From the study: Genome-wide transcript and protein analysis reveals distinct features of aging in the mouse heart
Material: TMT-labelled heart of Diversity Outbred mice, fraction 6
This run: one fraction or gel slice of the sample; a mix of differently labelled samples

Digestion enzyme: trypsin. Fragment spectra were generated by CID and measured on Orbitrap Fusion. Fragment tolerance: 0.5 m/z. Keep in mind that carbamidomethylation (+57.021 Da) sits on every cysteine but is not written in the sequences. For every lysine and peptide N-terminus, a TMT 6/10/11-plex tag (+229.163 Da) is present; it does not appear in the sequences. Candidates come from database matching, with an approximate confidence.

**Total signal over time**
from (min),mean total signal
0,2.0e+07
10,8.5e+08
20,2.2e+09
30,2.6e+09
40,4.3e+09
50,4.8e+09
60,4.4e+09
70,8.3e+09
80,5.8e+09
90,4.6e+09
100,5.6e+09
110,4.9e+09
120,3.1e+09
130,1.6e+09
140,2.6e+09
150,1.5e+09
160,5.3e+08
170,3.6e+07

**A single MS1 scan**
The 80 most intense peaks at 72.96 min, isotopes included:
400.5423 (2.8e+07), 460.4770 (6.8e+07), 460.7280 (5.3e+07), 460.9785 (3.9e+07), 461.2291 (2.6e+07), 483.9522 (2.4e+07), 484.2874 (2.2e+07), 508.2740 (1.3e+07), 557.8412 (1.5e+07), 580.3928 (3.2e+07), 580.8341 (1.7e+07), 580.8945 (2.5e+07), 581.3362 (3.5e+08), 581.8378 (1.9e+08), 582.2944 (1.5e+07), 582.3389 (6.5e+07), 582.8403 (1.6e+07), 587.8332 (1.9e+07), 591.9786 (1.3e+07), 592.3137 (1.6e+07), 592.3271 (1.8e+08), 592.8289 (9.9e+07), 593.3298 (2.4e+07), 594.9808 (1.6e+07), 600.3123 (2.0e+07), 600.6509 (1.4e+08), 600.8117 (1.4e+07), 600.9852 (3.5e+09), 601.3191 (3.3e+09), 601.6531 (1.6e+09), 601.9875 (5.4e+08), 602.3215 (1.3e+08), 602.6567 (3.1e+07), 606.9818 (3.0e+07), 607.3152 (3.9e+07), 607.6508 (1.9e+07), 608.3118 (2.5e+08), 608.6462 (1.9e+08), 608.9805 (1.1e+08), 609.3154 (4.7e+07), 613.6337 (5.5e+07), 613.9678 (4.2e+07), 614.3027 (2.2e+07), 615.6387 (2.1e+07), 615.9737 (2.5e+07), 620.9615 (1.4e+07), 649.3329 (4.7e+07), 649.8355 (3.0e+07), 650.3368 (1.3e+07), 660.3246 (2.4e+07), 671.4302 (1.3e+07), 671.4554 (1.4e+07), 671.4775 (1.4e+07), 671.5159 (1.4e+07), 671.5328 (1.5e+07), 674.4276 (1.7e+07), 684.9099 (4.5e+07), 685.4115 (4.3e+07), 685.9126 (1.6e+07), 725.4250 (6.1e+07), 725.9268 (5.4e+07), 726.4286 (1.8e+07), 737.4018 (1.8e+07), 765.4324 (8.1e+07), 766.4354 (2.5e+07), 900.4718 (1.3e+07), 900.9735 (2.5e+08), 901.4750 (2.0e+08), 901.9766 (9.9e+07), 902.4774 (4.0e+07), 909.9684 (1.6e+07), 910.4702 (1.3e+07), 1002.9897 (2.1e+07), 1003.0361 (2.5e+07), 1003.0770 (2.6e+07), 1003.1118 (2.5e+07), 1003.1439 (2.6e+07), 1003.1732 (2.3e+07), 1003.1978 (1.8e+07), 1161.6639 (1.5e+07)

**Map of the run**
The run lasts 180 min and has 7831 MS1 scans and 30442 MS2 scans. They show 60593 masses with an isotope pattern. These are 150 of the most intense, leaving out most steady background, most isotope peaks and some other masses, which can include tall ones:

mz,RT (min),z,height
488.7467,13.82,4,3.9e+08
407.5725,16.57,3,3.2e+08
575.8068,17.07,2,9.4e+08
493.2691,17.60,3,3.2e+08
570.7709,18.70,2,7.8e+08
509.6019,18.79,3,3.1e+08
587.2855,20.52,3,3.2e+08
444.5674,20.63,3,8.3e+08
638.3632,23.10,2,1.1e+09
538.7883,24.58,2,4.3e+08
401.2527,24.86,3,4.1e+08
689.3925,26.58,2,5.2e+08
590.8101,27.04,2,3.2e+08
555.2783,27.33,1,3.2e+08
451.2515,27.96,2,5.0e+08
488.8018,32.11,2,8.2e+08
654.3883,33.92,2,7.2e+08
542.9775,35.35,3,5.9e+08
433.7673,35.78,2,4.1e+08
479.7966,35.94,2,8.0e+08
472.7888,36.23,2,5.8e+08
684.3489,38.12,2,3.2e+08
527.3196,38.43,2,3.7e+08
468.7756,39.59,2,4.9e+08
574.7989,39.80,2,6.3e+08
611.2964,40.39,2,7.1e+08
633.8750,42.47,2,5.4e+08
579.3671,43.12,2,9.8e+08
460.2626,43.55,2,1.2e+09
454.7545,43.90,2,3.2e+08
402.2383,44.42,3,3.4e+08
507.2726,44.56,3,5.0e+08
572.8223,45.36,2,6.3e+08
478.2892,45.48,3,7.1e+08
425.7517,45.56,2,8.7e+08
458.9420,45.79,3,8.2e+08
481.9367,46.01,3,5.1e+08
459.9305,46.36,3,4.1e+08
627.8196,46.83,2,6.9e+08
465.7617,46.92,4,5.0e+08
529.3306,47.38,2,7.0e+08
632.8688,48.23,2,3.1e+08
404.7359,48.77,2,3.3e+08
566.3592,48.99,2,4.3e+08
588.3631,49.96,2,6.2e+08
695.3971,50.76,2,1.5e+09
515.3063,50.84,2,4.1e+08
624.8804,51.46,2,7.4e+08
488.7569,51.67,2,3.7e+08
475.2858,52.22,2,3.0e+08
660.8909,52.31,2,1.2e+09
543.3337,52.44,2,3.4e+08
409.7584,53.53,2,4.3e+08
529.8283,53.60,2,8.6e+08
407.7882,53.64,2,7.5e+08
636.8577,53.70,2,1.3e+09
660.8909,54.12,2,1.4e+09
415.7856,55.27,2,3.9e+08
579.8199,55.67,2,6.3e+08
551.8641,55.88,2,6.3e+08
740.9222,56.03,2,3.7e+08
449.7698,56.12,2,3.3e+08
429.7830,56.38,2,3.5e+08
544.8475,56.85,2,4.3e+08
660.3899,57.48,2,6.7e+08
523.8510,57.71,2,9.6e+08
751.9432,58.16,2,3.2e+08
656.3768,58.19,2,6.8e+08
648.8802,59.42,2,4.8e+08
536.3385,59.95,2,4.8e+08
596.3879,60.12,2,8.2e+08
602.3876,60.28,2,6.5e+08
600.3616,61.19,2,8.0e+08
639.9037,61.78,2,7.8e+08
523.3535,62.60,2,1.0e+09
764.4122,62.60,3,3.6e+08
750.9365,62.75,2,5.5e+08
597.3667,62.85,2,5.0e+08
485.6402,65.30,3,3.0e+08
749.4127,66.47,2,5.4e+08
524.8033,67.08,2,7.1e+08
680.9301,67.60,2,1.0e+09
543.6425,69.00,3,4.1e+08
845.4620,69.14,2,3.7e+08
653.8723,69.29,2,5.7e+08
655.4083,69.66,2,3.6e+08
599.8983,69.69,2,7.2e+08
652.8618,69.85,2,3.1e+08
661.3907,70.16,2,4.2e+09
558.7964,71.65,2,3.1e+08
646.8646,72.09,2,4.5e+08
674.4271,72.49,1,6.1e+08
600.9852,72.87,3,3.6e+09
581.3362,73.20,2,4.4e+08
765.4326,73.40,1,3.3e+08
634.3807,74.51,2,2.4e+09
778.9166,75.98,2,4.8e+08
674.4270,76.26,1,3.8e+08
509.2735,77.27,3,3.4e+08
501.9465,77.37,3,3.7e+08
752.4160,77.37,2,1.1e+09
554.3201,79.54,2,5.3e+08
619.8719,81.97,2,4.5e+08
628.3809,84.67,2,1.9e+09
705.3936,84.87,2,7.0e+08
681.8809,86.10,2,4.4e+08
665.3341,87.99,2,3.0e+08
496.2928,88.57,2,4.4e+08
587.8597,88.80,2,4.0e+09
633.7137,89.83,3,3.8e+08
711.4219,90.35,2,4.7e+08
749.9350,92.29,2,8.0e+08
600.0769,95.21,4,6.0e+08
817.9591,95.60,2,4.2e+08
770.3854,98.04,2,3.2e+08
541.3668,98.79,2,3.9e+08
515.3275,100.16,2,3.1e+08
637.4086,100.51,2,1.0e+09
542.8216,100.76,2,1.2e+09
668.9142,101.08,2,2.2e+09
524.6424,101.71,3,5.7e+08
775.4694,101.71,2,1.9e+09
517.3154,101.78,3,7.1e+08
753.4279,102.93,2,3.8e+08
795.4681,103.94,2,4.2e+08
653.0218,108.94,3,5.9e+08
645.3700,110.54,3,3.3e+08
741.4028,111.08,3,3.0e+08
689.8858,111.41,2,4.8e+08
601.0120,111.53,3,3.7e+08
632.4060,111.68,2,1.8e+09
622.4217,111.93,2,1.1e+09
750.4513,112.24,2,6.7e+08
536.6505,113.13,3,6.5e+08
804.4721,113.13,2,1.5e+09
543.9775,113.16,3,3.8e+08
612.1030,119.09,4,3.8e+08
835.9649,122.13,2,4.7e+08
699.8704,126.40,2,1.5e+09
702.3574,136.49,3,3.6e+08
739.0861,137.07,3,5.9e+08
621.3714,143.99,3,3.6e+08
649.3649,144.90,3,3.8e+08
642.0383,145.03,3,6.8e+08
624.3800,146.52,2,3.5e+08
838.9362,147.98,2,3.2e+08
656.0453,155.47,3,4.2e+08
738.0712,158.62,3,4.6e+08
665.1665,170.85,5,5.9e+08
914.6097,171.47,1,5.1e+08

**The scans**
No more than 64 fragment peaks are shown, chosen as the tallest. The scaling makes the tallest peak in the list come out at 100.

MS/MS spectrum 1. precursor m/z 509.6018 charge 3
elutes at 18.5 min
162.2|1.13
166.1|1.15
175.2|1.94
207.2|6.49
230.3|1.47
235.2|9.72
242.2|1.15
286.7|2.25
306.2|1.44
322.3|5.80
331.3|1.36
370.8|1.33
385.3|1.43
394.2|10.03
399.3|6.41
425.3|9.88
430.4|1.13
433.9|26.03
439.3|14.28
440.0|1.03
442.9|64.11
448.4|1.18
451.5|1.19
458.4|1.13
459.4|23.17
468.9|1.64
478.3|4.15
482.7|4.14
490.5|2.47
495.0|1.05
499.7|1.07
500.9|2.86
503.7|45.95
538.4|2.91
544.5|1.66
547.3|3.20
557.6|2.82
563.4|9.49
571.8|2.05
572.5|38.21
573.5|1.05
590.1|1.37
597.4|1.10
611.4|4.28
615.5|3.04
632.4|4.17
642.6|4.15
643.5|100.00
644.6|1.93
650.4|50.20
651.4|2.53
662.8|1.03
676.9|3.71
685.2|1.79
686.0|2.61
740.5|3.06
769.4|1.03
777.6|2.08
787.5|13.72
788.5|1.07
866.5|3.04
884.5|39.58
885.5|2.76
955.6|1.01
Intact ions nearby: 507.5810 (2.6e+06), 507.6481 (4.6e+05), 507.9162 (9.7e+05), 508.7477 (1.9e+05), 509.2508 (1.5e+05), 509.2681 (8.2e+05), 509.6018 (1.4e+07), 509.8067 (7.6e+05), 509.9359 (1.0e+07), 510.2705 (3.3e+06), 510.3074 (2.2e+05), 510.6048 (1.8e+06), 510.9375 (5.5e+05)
Identified fragments:
- b4, 643.5
- y7^2+, 442.9
- y5, 650.4
- parent-18^3+, 503.7
- y7, 884.5
- b3, 572.5
- y7-18^2+, 433.9
- b2, 459.4
- b6^2+, 439.3
- y6, 787.5
- y6^2+, 394.2
- y4, 563.4
- b9^2+, 611.4
- y5-18, 632.4
- y8^2+, 478.3
- b10^2+, 676.9
- b8^2+, 547.3
- b5, 740.5
- a4, 615.5
- y7-18, 866.5
- b8-18^2+, 538.4
- y7 isotope, 885.5
- y5 isotope, 651.4
- b4 isotope, 644.6
- y6 isotope, 788.5
- b3 isotope, 573.5
ID: TQLAPHSEQMR (confident)

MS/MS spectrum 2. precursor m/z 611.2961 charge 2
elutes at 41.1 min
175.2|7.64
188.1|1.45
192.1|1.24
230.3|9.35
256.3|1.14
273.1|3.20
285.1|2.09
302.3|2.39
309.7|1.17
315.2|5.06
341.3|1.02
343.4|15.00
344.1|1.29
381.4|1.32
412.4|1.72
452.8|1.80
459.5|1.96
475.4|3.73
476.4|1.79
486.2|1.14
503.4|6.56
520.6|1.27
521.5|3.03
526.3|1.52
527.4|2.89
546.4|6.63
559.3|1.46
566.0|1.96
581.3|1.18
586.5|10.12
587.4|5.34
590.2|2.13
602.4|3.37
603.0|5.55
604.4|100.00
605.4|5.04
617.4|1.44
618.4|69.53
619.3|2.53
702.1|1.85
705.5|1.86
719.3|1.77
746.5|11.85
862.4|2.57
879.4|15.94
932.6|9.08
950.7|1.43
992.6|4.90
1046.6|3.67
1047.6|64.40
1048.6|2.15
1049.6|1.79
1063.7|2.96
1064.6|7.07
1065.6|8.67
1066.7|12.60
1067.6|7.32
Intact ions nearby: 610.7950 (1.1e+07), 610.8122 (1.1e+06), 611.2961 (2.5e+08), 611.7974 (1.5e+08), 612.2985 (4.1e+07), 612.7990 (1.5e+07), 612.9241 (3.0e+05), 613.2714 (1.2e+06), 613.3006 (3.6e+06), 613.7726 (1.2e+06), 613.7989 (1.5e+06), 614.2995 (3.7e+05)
Identified fragments:
- y4, 604.4
- b3, 618.4
- b6, 1047.6
- y6, 879.4
- b1, 343.4
- b4, 746.5
- b5, 932.6
- y1, 175.2
- b2, 503.4
- y4 isotope, 605.4
- a2, 475.4
- parent-18^2+, 602.4
- y2-17, 273.1
- y6-17, 862.4
- b3 isotope, 619.3
- b6 isotope, 1048.6
ID: ICDQWDR (confident)

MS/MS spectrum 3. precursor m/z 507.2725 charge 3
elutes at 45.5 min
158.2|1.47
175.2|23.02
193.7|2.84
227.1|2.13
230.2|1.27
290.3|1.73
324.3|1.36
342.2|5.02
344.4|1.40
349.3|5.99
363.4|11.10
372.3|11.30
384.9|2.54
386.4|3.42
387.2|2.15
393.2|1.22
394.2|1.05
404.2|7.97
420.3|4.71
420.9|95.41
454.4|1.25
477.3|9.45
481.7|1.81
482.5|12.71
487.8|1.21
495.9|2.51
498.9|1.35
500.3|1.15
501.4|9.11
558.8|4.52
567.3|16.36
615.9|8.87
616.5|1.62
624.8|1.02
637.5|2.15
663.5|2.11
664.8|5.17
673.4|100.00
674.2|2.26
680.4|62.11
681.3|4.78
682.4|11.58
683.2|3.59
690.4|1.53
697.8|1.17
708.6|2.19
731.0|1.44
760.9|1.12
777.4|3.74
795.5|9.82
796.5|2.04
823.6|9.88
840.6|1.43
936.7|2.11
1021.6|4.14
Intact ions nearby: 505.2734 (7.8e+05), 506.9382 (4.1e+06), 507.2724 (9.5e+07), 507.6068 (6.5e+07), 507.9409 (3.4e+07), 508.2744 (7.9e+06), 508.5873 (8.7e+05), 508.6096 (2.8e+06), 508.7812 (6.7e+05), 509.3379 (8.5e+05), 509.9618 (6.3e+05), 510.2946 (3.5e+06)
Identified fragments:
- b9^2+, 673.4
- b5^2+, 420.9
- y5, 680.4
- y1, 175.2
- y4, 567.3
- b2-17, 482.5
- b4^2+, 363.4
- y6, 795.5
- b6^2+, 477.3
- parent-18^3+, 501.4
- b8^2+, 615.9
- y3, 404.2
- y5 isotope, 681.3
- y8, 1021.6
- y6-18, 777.4
- b1, 386.4
- b4-17, 708.6
- b6-17, 936.7
- y6 isotope, 796.5
ID: RLPEDLYNDR (confident)

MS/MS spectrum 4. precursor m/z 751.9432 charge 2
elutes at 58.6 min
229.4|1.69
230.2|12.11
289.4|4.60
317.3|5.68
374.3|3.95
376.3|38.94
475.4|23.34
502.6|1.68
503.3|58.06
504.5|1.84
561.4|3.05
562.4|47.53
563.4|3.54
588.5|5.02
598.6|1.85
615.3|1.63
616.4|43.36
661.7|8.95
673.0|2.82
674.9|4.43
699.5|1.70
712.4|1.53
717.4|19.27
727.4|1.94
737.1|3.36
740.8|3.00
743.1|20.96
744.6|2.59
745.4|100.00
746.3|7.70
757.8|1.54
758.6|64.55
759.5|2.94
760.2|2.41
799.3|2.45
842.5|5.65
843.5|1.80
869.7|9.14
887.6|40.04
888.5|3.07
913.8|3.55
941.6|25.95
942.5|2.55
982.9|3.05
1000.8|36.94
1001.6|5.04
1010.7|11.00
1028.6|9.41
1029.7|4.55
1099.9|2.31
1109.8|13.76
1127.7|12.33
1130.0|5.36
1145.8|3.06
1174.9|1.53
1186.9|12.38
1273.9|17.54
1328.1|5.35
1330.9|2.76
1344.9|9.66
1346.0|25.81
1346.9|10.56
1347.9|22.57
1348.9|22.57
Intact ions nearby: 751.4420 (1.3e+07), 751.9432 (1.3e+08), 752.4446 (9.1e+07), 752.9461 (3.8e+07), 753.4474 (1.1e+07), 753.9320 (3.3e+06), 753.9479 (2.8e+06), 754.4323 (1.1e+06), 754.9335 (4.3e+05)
Identified fragments:
- b5, 745.4
- y5, 758.6
- b3, 503.3
- y3, 562.4
- b4, 616.4
- y6, 887.6
- y1, 376.3
- y7, 1000.8
- b7, 941.6
- y2, 475.4
- parent-18^2+, 743.1
- a5, 717.4
- b9-18, 1109.8
- y9, 1186.9
- b9, 1127.7
- b8-18, 1010.7
- b8, 1028.6
- y4, 661.7
- b5 isotope, 746.3
- b1, 317.3
- b6, 842.5
- y7 isotope, 1001.6
- a4, 588.5
- a1, 289.4
- b8 isotope, 1029.7
- b2, 374.3
- y3 isotope, 563.4
- y6 isotope, 888.5
- y5 isotope, 759.5
- b7 isotope, 942.5
- b5-18, 727.4
- b3 isotope, 504.5
- b6 isotope, 843.5
ID: SGEIEPVSVK (confident)

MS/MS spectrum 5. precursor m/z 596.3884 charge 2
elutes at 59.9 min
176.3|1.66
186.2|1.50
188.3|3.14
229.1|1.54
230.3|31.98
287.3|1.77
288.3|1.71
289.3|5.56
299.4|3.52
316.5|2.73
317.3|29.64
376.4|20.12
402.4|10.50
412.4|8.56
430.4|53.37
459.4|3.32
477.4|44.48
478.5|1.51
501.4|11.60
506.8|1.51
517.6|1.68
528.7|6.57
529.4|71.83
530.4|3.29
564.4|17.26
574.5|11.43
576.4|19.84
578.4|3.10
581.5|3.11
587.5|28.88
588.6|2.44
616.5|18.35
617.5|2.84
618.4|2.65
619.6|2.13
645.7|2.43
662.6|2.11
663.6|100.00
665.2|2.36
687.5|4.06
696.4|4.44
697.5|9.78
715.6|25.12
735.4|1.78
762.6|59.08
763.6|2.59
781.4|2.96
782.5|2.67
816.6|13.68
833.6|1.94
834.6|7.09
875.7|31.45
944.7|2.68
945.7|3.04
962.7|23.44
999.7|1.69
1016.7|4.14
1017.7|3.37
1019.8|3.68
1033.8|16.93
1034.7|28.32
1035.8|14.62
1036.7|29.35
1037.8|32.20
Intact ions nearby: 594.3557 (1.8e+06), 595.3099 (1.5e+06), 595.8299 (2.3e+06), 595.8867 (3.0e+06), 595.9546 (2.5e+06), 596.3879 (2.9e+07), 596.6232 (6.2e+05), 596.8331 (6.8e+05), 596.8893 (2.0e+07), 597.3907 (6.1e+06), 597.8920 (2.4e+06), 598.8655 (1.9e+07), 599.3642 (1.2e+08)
Identified fragments:
- y4, 663.6
- b3, 529.4
- y5, 762.6
- b2, 430.4
- y2, 477.4
- y6, 875.7
- b1, 317.3
- parent-18^2+, 587.5
- b5, 715.6
- y1, 376.4
- y3, 576.4
- b4, 616.5
- b6, 816.6
- a3, 501.4
- a2, 402.4
- b5-18, 697.5
- b2-18, 412.4
- a1, 289.3
- a5, 687.5
- y2-18, 459.4
- b3 isotope, 530.4
- b4 isotope, 617.5
- y5 isotope, 763.6
- y2 isotope, 478.5
ID: SLVSVTK (confident)

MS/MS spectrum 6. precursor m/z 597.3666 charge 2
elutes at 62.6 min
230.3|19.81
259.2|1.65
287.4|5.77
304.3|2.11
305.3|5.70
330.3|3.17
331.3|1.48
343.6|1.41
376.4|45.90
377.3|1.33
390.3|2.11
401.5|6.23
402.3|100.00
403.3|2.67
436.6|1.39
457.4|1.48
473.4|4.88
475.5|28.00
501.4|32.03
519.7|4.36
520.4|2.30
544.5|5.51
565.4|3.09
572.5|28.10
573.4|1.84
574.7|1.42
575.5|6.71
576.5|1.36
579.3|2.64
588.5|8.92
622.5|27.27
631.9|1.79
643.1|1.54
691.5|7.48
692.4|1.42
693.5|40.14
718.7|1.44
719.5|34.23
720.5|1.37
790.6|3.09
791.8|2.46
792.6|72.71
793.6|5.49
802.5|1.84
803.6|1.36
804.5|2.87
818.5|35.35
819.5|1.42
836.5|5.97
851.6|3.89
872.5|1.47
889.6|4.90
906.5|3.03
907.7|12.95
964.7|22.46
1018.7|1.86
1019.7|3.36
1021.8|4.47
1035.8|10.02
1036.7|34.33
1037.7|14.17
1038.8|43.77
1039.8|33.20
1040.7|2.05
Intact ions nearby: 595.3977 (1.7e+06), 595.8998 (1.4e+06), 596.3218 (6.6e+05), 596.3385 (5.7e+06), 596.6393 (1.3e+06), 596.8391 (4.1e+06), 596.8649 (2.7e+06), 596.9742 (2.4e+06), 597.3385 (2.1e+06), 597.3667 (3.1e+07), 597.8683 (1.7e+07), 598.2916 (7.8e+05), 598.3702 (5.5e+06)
Identified fragments:
- b2, 402.3
- y5, 792.6
- y1, 376.4
- y4, 693.5
- b6, 818.5
- b5, 719.5
- b3, 501.4
- b4, 572.5
- y2, 475.5
- y3, 622.5
- y6, 907.7
- parent-18^2+, 588.5
- a5, 691.5
- b1, 287.4
- a4, 544.5
- y5 isotope, 793.6
- y6-18, 889.6
- a3, 473.4
- a6, 790.6
- b2 isotope, 403.3
- b4 isotope, 573.4
- b6 isotope, 819.5
- b5 isotope, 720.5
- y1 isotope, 377.3
ID: GDVAFVK (confident)

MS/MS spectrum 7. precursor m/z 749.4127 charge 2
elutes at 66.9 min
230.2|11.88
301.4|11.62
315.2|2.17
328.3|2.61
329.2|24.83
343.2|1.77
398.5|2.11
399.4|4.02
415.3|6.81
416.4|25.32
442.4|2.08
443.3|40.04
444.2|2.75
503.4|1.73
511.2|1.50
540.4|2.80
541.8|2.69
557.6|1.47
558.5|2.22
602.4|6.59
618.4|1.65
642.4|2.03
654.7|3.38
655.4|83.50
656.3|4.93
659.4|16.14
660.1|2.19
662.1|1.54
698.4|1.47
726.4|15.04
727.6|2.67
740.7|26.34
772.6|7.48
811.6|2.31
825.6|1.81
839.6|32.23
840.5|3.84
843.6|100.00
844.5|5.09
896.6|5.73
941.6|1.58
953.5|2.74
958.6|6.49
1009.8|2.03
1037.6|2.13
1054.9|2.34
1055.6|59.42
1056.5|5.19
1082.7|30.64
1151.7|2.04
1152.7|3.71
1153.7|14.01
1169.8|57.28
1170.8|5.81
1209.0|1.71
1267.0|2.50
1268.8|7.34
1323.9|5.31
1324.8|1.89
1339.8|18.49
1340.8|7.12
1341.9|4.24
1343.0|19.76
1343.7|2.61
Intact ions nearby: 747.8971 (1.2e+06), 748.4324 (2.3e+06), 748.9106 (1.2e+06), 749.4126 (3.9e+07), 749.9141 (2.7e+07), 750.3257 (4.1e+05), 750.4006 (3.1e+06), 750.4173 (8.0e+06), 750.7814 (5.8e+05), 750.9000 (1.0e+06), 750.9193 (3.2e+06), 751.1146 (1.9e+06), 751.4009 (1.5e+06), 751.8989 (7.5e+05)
Identified fragments:
- y9, 843.6
- b4, 655.4
- y11, 1055.6
- y12, 1169.8
- b2, 443.3
- b6, 839.6
- b9, 1082.7
- parent-18^2+, 740.7
- y4, 416.4
- b1, 329.2
- y7, 659.4
- b5, 726.4
- b10, 1153.7
- a1, 301.4
- y8, 772.6
- a2, 415.3
- y6, 602.4
- y10, 958.6
- y12 isotope, 1170.8
- b7, 896.6
- b12, 1323.9
- y11 isotope, 1056.5
- y9 isotope, 844.5
- b4 isotope, 656.3
- y4-17, 399.4
- b6 isotope, 840.5
- y12-17, 1152.7
- b3, 540.4
- b2 isotope, 444.2
- b8, 953.5
- b5 isotope, 727.6
- y3-17, 328.3
- a6, 811.6
- y11-18, 1037.6
- y12-18, 1151.7
- y7-17, 642.4
- b12 isotope, 1324.8
- y9-18, 825.6
- y10-17, 941.6
ID: VNPDAIGGEALGR (confident)

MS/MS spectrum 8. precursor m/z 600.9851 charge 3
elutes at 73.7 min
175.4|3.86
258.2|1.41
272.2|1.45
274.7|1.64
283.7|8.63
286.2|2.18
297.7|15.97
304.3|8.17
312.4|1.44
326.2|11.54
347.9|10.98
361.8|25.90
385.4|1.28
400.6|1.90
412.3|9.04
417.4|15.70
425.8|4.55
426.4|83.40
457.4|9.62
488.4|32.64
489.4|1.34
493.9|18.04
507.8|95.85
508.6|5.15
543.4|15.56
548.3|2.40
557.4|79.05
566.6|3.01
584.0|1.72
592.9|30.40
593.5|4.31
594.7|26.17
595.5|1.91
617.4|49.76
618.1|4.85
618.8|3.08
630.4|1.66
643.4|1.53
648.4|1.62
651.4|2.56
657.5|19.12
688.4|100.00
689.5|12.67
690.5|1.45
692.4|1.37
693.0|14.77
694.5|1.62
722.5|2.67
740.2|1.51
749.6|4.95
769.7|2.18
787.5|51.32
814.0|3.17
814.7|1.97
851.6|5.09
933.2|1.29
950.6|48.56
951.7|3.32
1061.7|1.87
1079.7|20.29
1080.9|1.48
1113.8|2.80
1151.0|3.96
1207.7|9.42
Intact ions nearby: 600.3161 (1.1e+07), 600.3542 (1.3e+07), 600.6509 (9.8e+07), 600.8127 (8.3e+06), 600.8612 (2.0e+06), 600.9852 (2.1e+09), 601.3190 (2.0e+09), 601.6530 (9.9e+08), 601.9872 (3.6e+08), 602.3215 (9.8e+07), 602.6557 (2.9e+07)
Identified fragments:
- y6, 688.4
- b8^2+, 507.8
- b7^2+, 426.4
- b9^2+, 557.4
- y7, 787.5
- y5, 617.4
- y8, 950.6
- y4, 488.4
- b10^2+, 592.9
- b6^2+, 361.8
- y9, 1079.7
- b11^2+, 657.5
- b4^2+, 297.7
- y3, 417.4
- y6 isotope, 689.5
- b5^2+, 326.2
- b3, 457.4
- y11, 1207.7
- y2, 304.3
- b7, 851.6
- b13^2+, 749.6
- y1, 175.4
- y8 isotope, 951.7
- b14^2+, 814.0
- b9, 1113.8
- b6, 722.5
- b5, 651.4
- b9-18^2+, 548.3
- y2-18, 286.2
- y4 isotope, 489.4
ID: IGGHGAEYVAEALER (confident)

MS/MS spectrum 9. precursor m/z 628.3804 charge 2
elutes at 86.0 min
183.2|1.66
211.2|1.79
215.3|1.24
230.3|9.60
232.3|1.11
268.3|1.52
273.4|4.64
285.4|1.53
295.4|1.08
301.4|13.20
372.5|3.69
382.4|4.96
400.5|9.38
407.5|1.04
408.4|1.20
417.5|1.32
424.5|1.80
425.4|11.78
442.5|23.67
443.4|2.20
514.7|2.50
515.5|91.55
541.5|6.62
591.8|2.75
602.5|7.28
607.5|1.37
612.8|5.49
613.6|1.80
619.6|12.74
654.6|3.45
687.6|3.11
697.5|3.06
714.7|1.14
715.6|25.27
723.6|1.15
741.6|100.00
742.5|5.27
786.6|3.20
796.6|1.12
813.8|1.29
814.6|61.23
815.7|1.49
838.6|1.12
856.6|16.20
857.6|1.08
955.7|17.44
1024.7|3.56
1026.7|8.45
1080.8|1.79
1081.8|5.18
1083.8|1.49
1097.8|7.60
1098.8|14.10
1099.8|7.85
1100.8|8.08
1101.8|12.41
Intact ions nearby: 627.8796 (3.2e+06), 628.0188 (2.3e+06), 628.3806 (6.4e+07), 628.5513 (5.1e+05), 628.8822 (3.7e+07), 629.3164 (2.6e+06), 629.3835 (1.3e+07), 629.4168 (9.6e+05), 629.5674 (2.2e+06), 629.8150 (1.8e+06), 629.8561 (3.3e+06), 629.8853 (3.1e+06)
Identified fragments:
- y7, 741.6
- b3, 515.5
- b6, 814.6
- b5, 715.6
- y4, 442.5
- y9, 955.7
- y8, 856.6
- b1, 301.4
- parent-18^2+, 619.6
- y4-17, 425.4
- b2, 400.5
- b4, 602.5
- y5, 541.5
- y7 isotope, 742.5
- b9, 1081.8
- b2-18, 382.4
- a1, 273.4
- a2, 372.5
- b8, 1024.7
- y6, 654.6
- a6, 786.6
- a5, 687.6
- b5-18, 697.5
- y4 isotope, 443.4
- b6 isotope, 815.7
- y8 isotope, 857.6
ID: AVDSLVPIGR (confident)

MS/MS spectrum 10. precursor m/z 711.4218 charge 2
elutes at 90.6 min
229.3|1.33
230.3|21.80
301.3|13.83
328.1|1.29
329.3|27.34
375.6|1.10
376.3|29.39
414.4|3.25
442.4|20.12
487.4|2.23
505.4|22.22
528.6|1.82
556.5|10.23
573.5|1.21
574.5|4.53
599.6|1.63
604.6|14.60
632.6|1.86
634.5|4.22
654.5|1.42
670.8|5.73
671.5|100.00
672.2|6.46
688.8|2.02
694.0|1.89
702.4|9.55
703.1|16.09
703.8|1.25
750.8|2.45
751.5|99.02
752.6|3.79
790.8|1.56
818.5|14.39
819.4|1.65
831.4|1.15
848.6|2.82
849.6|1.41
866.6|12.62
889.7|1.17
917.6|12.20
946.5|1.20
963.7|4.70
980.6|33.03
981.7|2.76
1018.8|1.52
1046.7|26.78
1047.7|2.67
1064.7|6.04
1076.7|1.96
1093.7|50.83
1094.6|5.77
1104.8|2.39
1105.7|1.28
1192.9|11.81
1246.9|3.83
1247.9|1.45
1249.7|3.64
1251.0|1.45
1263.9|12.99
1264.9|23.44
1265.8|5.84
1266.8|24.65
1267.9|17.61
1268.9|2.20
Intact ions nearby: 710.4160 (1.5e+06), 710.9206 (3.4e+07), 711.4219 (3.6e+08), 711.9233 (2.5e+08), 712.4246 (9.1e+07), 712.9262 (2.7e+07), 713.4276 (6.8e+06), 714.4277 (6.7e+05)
Identified fragments:
- b4, 671.5
- y4, 751.5
- y7, 1093.7
- y6, 980.6
- y1, 376.3
- b1, 329.3
- b7, 1046.7
- y2, 505.4
- b2, 442.4
- y3, 604.6
- b5, 818.5
- a1, 301.3
- y5, 866.6
- b6, 917.6
- b3, 556.5
- parent-18^2+, 702.4
- y7 isotope, 1094.6
- y6-17, 963.7
- y4 isotope, 752.6
- a2, 414.4
- y5-18, 848.6
- y6 isotope, 981.7
- b7 isotope, 1047.7
- y2-18, 487.4
- b5 isotope, 819.4
ID: VINDFVEK (confident)

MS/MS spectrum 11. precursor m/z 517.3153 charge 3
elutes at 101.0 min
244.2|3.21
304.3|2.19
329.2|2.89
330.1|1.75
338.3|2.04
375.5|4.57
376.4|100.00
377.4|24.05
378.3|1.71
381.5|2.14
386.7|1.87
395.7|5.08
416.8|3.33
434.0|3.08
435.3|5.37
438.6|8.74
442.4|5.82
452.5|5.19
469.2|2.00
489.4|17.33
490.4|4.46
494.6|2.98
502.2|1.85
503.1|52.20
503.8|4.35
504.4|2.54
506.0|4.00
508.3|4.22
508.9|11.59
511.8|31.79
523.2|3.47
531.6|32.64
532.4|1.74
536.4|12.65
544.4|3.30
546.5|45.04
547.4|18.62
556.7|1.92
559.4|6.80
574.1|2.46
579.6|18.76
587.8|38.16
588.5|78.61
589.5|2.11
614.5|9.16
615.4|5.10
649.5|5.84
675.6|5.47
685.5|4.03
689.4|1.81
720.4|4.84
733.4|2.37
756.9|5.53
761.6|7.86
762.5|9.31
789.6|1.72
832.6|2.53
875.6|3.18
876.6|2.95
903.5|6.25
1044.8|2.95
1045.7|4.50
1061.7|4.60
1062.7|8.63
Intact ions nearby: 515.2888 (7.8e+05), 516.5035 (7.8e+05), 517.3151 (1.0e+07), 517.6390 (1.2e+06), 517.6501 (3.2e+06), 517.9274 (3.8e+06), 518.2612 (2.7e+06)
Identified fragments:
- y1, 376.4
- b7^2+, 503.1
- y3, 546.5
- b9^2+, 587.8
- b8^2+, 531.6
- y1 isotope, 377.4
- y3 isotope, 547.4
- y2, 489.4
- b4, 614.5
- b6^2+, 438.6
- b5, 761.6
- b2, 442.4
- y4, 675.6
- b8, 1061.7
- y2 isotope, 490.4
- b6, 875.6
- b1, 329.2
- y7^2+, 504.4
- y4^2+, 338.3
- y5, 789.6
ID: VITAFNEGLK (confident)

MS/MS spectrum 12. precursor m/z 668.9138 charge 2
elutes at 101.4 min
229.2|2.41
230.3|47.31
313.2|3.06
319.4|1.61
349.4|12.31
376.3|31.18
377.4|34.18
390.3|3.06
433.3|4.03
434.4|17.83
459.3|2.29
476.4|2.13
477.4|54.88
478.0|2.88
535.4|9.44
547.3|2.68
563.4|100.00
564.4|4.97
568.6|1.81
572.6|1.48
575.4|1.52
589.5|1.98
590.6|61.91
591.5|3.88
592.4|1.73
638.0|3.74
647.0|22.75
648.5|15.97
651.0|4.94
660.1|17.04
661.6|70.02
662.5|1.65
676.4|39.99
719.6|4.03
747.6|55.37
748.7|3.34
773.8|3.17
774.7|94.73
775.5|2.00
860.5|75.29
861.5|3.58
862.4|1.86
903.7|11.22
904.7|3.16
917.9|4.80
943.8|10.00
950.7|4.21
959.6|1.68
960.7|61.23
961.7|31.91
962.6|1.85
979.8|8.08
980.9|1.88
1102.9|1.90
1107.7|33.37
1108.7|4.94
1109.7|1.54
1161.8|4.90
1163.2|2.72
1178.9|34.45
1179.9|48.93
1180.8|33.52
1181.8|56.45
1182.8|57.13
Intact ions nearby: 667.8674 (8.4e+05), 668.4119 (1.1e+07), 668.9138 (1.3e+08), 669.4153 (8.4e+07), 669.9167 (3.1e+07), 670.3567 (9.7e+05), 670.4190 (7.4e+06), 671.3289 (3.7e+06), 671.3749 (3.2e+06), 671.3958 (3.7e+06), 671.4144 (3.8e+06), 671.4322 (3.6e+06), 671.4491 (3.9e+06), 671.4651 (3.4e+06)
Identified fragments:
- b3, 563.4
- y5, 774.7
- b6, 860.5
- y4, 661.6
- y3, 590.6
- y7, 960.7
- b5, 747.6
- y2, 477.4
- b4, 676.4
- b1, 377.4
- y1, 376.3
- b2, 434.4
- parent-18^2+, 660.1
- a4, 648.5
- a1, 349.4
- y6, 903.7
- a3, 535.4
- b3 isotope, 564.4
- a5, 719.6
- y3 isotope, 591.5
- b6 isotope, 861.5
- b5 isotope, 748.7
- y6 isotope, 904.7
- y5 isotope, 775.5
- y4 isotope, 662.5
ID: FGELALTK (confident)

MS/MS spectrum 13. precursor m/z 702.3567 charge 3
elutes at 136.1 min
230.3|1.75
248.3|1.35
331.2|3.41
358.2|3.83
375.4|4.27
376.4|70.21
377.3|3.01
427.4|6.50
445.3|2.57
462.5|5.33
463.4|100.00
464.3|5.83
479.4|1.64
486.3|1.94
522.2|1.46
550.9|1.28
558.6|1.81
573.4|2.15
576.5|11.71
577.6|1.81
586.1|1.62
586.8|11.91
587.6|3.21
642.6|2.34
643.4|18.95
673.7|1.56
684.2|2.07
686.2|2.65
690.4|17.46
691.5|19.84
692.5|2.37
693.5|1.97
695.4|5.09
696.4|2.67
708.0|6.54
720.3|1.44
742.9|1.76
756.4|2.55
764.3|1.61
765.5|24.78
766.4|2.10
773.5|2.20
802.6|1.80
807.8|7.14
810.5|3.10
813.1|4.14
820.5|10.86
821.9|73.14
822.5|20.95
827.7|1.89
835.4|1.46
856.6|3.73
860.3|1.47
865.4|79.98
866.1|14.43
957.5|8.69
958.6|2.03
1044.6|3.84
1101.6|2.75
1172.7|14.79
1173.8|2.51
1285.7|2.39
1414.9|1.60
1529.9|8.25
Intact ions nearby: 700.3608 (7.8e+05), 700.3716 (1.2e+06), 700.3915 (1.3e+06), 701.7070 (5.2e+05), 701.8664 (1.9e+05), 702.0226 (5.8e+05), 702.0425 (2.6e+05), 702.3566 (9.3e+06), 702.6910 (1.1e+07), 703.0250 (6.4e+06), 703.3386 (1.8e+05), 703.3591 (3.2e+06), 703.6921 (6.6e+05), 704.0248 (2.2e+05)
Identified fragments:
- y2, 463.4
- b14^2+, 865.4
- b13^2+, 821.9
- y1, 376.4
- b12^2+, 765.5
- y4, 691.5
- b10^2+, 643.4
- b9, 1172.7
- b9^2+, 586.8
- y3, 576.5
- y5, 820.5
- b6, 957.5
- b12, 1529.9
- b11^2+, 708.0
- y2 isotope, 464.3
- b4, 695.4
- b13-18^2+, 813.1
- b14-18^2+, 856.6
- b1, 331.2
- b5, 810.5
- y1 isotope, 377.3
- b8, 1101.6
- b4 isotope, 696.4
- y2-18, 445.3
- b12-18^2+, 756.4
- b9 isotope, 1173.8
- b10, 1285.7
- y4 isotope, 692.5
- b6 isotope, 958.6
- y3 isotope, 577.6
ID: TCGFDFSGALEDISK (confident)

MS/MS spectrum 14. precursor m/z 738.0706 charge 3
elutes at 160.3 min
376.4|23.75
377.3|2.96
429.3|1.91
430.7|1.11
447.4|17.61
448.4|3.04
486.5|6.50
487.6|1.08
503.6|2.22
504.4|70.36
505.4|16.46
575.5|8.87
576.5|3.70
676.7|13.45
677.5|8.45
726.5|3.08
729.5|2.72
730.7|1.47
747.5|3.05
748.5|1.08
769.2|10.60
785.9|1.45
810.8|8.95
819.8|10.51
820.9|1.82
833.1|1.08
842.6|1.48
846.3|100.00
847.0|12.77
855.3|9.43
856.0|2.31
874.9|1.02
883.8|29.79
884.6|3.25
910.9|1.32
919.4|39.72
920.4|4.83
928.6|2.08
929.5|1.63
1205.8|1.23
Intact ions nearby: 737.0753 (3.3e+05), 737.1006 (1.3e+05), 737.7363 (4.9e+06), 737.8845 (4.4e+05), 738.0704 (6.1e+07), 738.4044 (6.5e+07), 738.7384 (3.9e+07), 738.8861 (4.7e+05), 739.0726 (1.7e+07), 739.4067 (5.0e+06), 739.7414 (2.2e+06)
Identified fragments:
- b13-18^2+, 846.3
- y3, 504.4
- b15^2+, 919.4
- b14^2+, 883.8
- y1, 376.4
- y2, 447.4
- y3 isotope, 505.4
- b9^2+ or y5, 676.7
- b11^2+, 769.2
- b12^2+, 819.8
- b13^2+, 855.3
- y4, 575.5
- y3-18, 486.5
- y4 isotope, 576.5
- y6, 747.5
- y2 isotope, 448.4
- y1 isotope, 377.3
- y6-18, 729.5
- b6, 928.6
- y6-18 isotope, 730.7
- y3-18 isotope, 487.6
- y6 isotope, 748.5
ID: DINQEVYNFLATAGAK (confident)

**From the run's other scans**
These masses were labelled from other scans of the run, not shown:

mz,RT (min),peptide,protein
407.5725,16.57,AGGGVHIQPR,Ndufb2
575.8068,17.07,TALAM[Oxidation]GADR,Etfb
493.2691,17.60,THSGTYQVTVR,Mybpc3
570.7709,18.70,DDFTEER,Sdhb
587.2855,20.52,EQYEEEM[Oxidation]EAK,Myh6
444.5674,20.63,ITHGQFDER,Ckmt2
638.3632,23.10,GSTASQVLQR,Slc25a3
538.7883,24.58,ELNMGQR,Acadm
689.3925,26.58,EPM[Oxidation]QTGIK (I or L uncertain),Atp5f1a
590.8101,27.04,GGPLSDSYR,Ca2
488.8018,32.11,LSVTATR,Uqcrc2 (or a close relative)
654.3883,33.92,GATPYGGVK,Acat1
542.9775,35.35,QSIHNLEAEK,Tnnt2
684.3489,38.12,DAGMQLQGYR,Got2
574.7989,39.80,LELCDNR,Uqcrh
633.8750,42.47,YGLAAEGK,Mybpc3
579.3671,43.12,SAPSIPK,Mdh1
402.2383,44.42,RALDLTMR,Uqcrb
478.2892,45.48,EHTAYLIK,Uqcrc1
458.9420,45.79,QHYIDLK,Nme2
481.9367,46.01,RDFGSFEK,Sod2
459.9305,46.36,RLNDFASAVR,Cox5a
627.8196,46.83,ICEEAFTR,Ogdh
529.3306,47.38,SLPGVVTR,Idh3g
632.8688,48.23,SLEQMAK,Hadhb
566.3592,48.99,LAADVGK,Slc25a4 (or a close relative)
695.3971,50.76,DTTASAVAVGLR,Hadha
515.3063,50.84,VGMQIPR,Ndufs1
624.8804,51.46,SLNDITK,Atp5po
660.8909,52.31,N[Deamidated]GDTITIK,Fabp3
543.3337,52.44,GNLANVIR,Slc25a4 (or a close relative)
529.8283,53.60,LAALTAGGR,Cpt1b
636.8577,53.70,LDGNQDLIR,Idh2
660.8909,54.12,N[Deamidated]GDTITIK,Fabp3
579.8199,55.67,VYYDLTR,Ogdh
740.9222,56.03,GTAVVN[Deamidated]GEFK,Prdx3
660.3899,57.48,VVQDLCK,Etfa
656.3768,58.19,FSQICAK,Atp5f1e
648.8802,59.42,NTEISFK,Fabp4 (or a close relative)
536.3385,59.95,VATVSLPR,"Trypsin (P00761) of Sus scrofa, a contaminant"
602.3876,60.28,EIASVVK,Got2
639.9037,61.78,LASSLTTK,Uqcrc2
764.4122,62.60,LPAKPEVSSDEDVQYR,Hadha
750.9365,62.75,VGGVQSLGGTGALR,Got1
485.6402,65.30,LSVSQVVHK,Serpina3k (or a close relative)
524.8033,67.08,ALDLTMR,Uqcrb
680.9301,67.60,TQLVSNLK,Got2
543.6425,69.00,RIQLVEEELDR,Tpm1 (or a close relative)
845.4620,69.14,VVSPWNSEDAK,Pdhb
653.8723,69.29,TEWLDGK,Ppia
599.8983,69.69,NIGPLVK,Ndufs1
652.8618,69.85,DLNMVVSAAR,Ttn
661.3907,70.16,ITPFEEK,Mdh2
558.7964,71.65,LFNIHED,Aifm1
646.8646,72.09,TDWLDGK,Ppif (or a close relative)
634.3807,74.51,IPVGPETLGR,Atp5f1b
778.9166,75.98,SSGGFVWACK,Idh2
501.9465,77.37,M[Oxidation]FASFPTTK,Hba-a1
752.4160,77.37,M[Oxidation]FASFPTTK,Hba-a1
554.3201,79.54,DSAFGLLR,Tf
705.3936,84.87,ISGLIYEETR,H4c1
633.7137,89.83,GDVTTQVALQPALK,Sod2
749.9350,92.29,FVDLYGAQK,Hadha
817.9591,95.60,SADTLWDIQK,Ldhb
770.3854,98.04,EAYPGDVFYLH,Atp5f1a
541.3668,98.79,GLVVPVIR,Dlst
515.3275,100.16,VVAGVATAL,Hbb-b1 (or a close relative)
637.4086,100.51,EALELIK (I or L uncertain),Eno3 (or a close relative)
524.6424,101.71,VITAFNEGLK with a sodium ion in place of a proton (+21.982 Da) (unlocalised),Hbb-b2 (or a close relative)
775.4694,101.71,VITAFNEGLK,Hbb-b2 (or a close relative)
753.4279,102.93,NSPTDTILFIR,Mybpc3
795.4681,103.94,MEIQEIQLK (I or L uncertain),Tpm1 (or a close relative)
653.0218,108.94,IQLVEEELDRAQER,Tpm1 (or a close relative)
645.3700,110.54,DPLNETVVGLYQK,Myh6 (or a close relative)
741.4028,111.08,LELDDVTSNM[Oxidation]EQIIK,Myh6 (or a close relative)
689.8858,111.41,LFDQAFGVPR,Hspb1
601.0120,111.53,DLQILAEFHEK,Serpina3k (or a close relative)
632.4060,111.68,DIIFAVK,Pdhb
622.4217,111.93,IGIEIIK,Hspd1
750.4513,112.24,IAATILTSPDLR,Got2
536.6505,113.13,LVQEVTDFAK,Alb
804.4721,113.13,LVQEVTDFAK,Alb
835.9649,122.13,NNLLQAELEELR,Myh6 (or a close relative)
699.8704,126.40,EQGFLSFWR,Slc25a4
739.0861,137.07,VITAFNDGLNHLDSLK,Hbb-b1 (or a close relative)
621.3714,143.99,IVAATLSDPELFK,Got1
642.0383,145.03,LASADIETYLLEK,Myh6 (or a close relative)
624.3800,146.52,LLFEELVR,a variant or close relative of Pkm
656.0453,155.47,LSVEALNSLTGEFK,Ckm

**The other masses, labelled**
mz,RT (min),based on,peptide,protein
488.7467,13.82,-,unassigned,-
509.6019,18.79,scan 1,TQLAPHSEQMR,Apoa1
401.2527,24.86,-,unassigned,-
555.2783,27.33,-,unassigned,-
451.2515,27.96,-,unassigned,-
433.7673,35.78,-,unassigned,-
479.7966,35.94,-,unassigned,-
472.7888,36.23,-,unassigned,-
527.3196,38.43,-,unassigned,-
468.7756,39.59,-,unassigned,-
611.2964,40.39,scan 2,ICDQWDR,Actn2
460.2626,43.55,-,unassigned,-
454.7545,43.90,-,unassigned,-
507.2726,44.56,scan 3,RLPEDLYNDR,Uqcrb
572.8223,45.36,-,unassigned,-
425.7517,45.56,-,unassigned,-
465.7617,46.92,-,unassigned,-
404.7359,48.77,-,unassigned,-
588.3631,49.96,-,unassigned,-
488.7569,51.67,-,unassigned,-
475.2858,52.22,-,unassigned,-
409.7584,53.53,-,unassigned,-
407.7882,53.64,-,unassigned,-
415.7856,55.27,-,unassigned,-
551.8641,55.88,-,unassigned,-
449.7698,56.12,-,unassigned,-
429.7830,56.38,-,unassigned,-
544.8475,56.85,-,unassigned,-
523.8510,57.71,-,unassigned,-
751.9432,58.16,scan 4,SGEIEPVSVK,Hspe1
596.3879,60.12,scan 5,SLVSVTK,Hsp90ab1
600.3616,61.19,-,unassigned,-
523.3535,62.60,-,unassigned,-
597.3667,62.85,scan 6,GDVAFVK,Tf (or a close relative)
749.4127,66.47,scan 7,VNPDAIGGEALGR,a variant or close relative of Hbb-b1
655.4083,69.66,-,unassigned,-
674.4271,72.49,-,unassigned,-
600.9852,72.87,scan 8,IGGHGAEYVAEALER,a variant or close relative of Hba-a1
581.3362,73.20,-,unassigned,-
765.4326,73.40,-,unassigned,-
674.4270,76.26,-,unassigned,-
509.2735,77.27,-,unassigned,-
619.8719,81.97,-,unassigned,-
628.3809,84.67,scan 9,AVDSLVPIGR,Atp5f1a
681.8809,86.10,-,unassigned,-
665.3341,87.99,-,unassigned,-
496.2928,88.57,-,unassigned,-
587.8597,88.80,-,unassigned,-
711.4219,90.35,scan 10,VINDFVEK,Serpina1a (or a close relative)
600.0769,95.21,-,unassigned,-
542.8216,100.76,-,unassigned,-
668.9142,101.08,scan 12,FGELALTK,Hadha
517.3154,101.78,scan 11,VITAFNEGLK,Hbb-b2 (or a close relative)
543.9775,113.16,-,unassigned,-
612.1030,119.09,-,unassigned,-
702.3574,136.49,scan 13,TCGFDFSGALEDISK,Got2
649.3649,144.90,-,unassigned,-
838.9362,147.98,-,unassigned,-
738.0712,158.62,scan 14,DINQEVYNFLATAGAK,Aco2
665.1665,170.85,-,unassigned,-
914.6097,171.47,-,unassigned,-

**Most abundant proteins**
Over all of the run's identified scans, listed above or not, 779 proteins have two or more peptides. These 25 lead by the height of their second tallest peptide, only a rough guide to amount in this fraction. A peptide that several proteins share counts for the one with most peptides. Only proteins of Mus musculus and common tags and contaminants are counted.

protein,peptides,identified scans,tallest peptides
"Trifunctional enzyme subunit alpha, mitochondrial (Hadha, Q8BMS1)",21,95,2.2e+09 1.5e+09 8.0e+08
"ATP synthase F(1) complex subunit alpha, mitochondrial (Atp5f1a, Q03265)",23,54,1.9e+09 1.3e+09 5.2e+08
"Alpha globin 1 (Hba-a1, Q91VB8)",11,52,3.6e+09 1.1e+09 1.9e+08
"Solute carrier family 25 member 3 (Slc25a3, Q8VEM8)",7,16,1.4e+09 1.1e+09 8.7e+07
"Cytochrome b-c1 complex subunit 2, mitochondrial (Uqcrc2, Q9DB77)",9,14,8.2e+08 7.8e+08 6.0e+07
"Aspartate aminotransferase, mitochondrial (Got2, P05202)",13,37,1.0e+09 6.7e+08 6.5e+08
"2-oxoglutarate dehydrogenase complex component E1 (Ogdh, Q60597)",11,27,6.9e+08 6.3e+08 1.1e+08
"Hemoglobin subunit beta-1 (Hbb-b1, P02088)",15,49,5.9e+08 5.4e+08 3.1e+08
"60 kDa heat shock protein, mitochondrial (Hspd1, P63038)",5,10,1.1e+09 5.4e+08 1.5e+08
"Cytochrome b-c1 complex subunit 7 (Uqcrb, Q9D855)",4,24,7.1e+08 5.0e+08 3.4e+08
"Serotransferrin (Tf, Q921I1)",7,11,5.3e+08 5.0e+08 6.6e+07
"Isocitrate dehydrogenase [NADP], mitochondrial (Idh2, P54071)",13,50,1.3e+09 4.8e+08 3.4e+07
"Myosin-6 (Myh6, Q02566)",69,195,6.8e+08 4.7e+08 3.3e+08
"ADP/ATP translocase 1 (Slc25a4, P48962)",14,35,1.5e+09 4.3e+08 3.4e+08
"Tropomyosin alpha-1 chain (Tpm1, P58771)",9,50,5.9e+08 4.2e+08 4.1e+08
"NADH-ubiquinone oxidoreductase 75 kDa subunit, mitochondrial (Ndufs1, Q91VD9)",9,10,7.2e+08 4.1e+08 9.1e+07
"Myosin-binding protein C, cardiac-type (Mybpc3, O70468)",15,27,5.4e+08 3.8e+08 3.2e+08
"Superoxide dismutase [Mn], mitochondrial (Sod2, P09671)",3,4,5.1e+08 3.8e+08 0
"Pyruvate dehydrogenase E1 component subunit beta, mitochondrial (Pdhb, Q9D051)",5,6,1.8e+09 3.7e+08 2.0e+08
"Aspartate aminotransferase, cytoplasmic (Got1, P05201)",7,12,5.5e+08 3.6e+08 1.6e+08
"Electron transfer flavoprotein subunit alpha, mitochondrial (Etfa, Q99LC5)",9,14,6.7e+08 3.0e+08 1.5e+08
"Serine protease inhibitor A3K (Serpina3k, P07759)",6,13,3.7e+08 3.0e+08 1.1e+08
"ATP synthase F(1) complex catalytic subunit beta, mitochondrial (Atp5f1b, P56480)",17,70,2.4e+09 2.8e+08 1.3e+08
"L-lactate dehydrogenase B chain (Ldhb, P16125)",3,27,4.2e+08 2.8e+08 2.1e+08
"Titin (Ttn, A2ASS6)",196,298,3.1e+08 2.7e+08 2.2e+08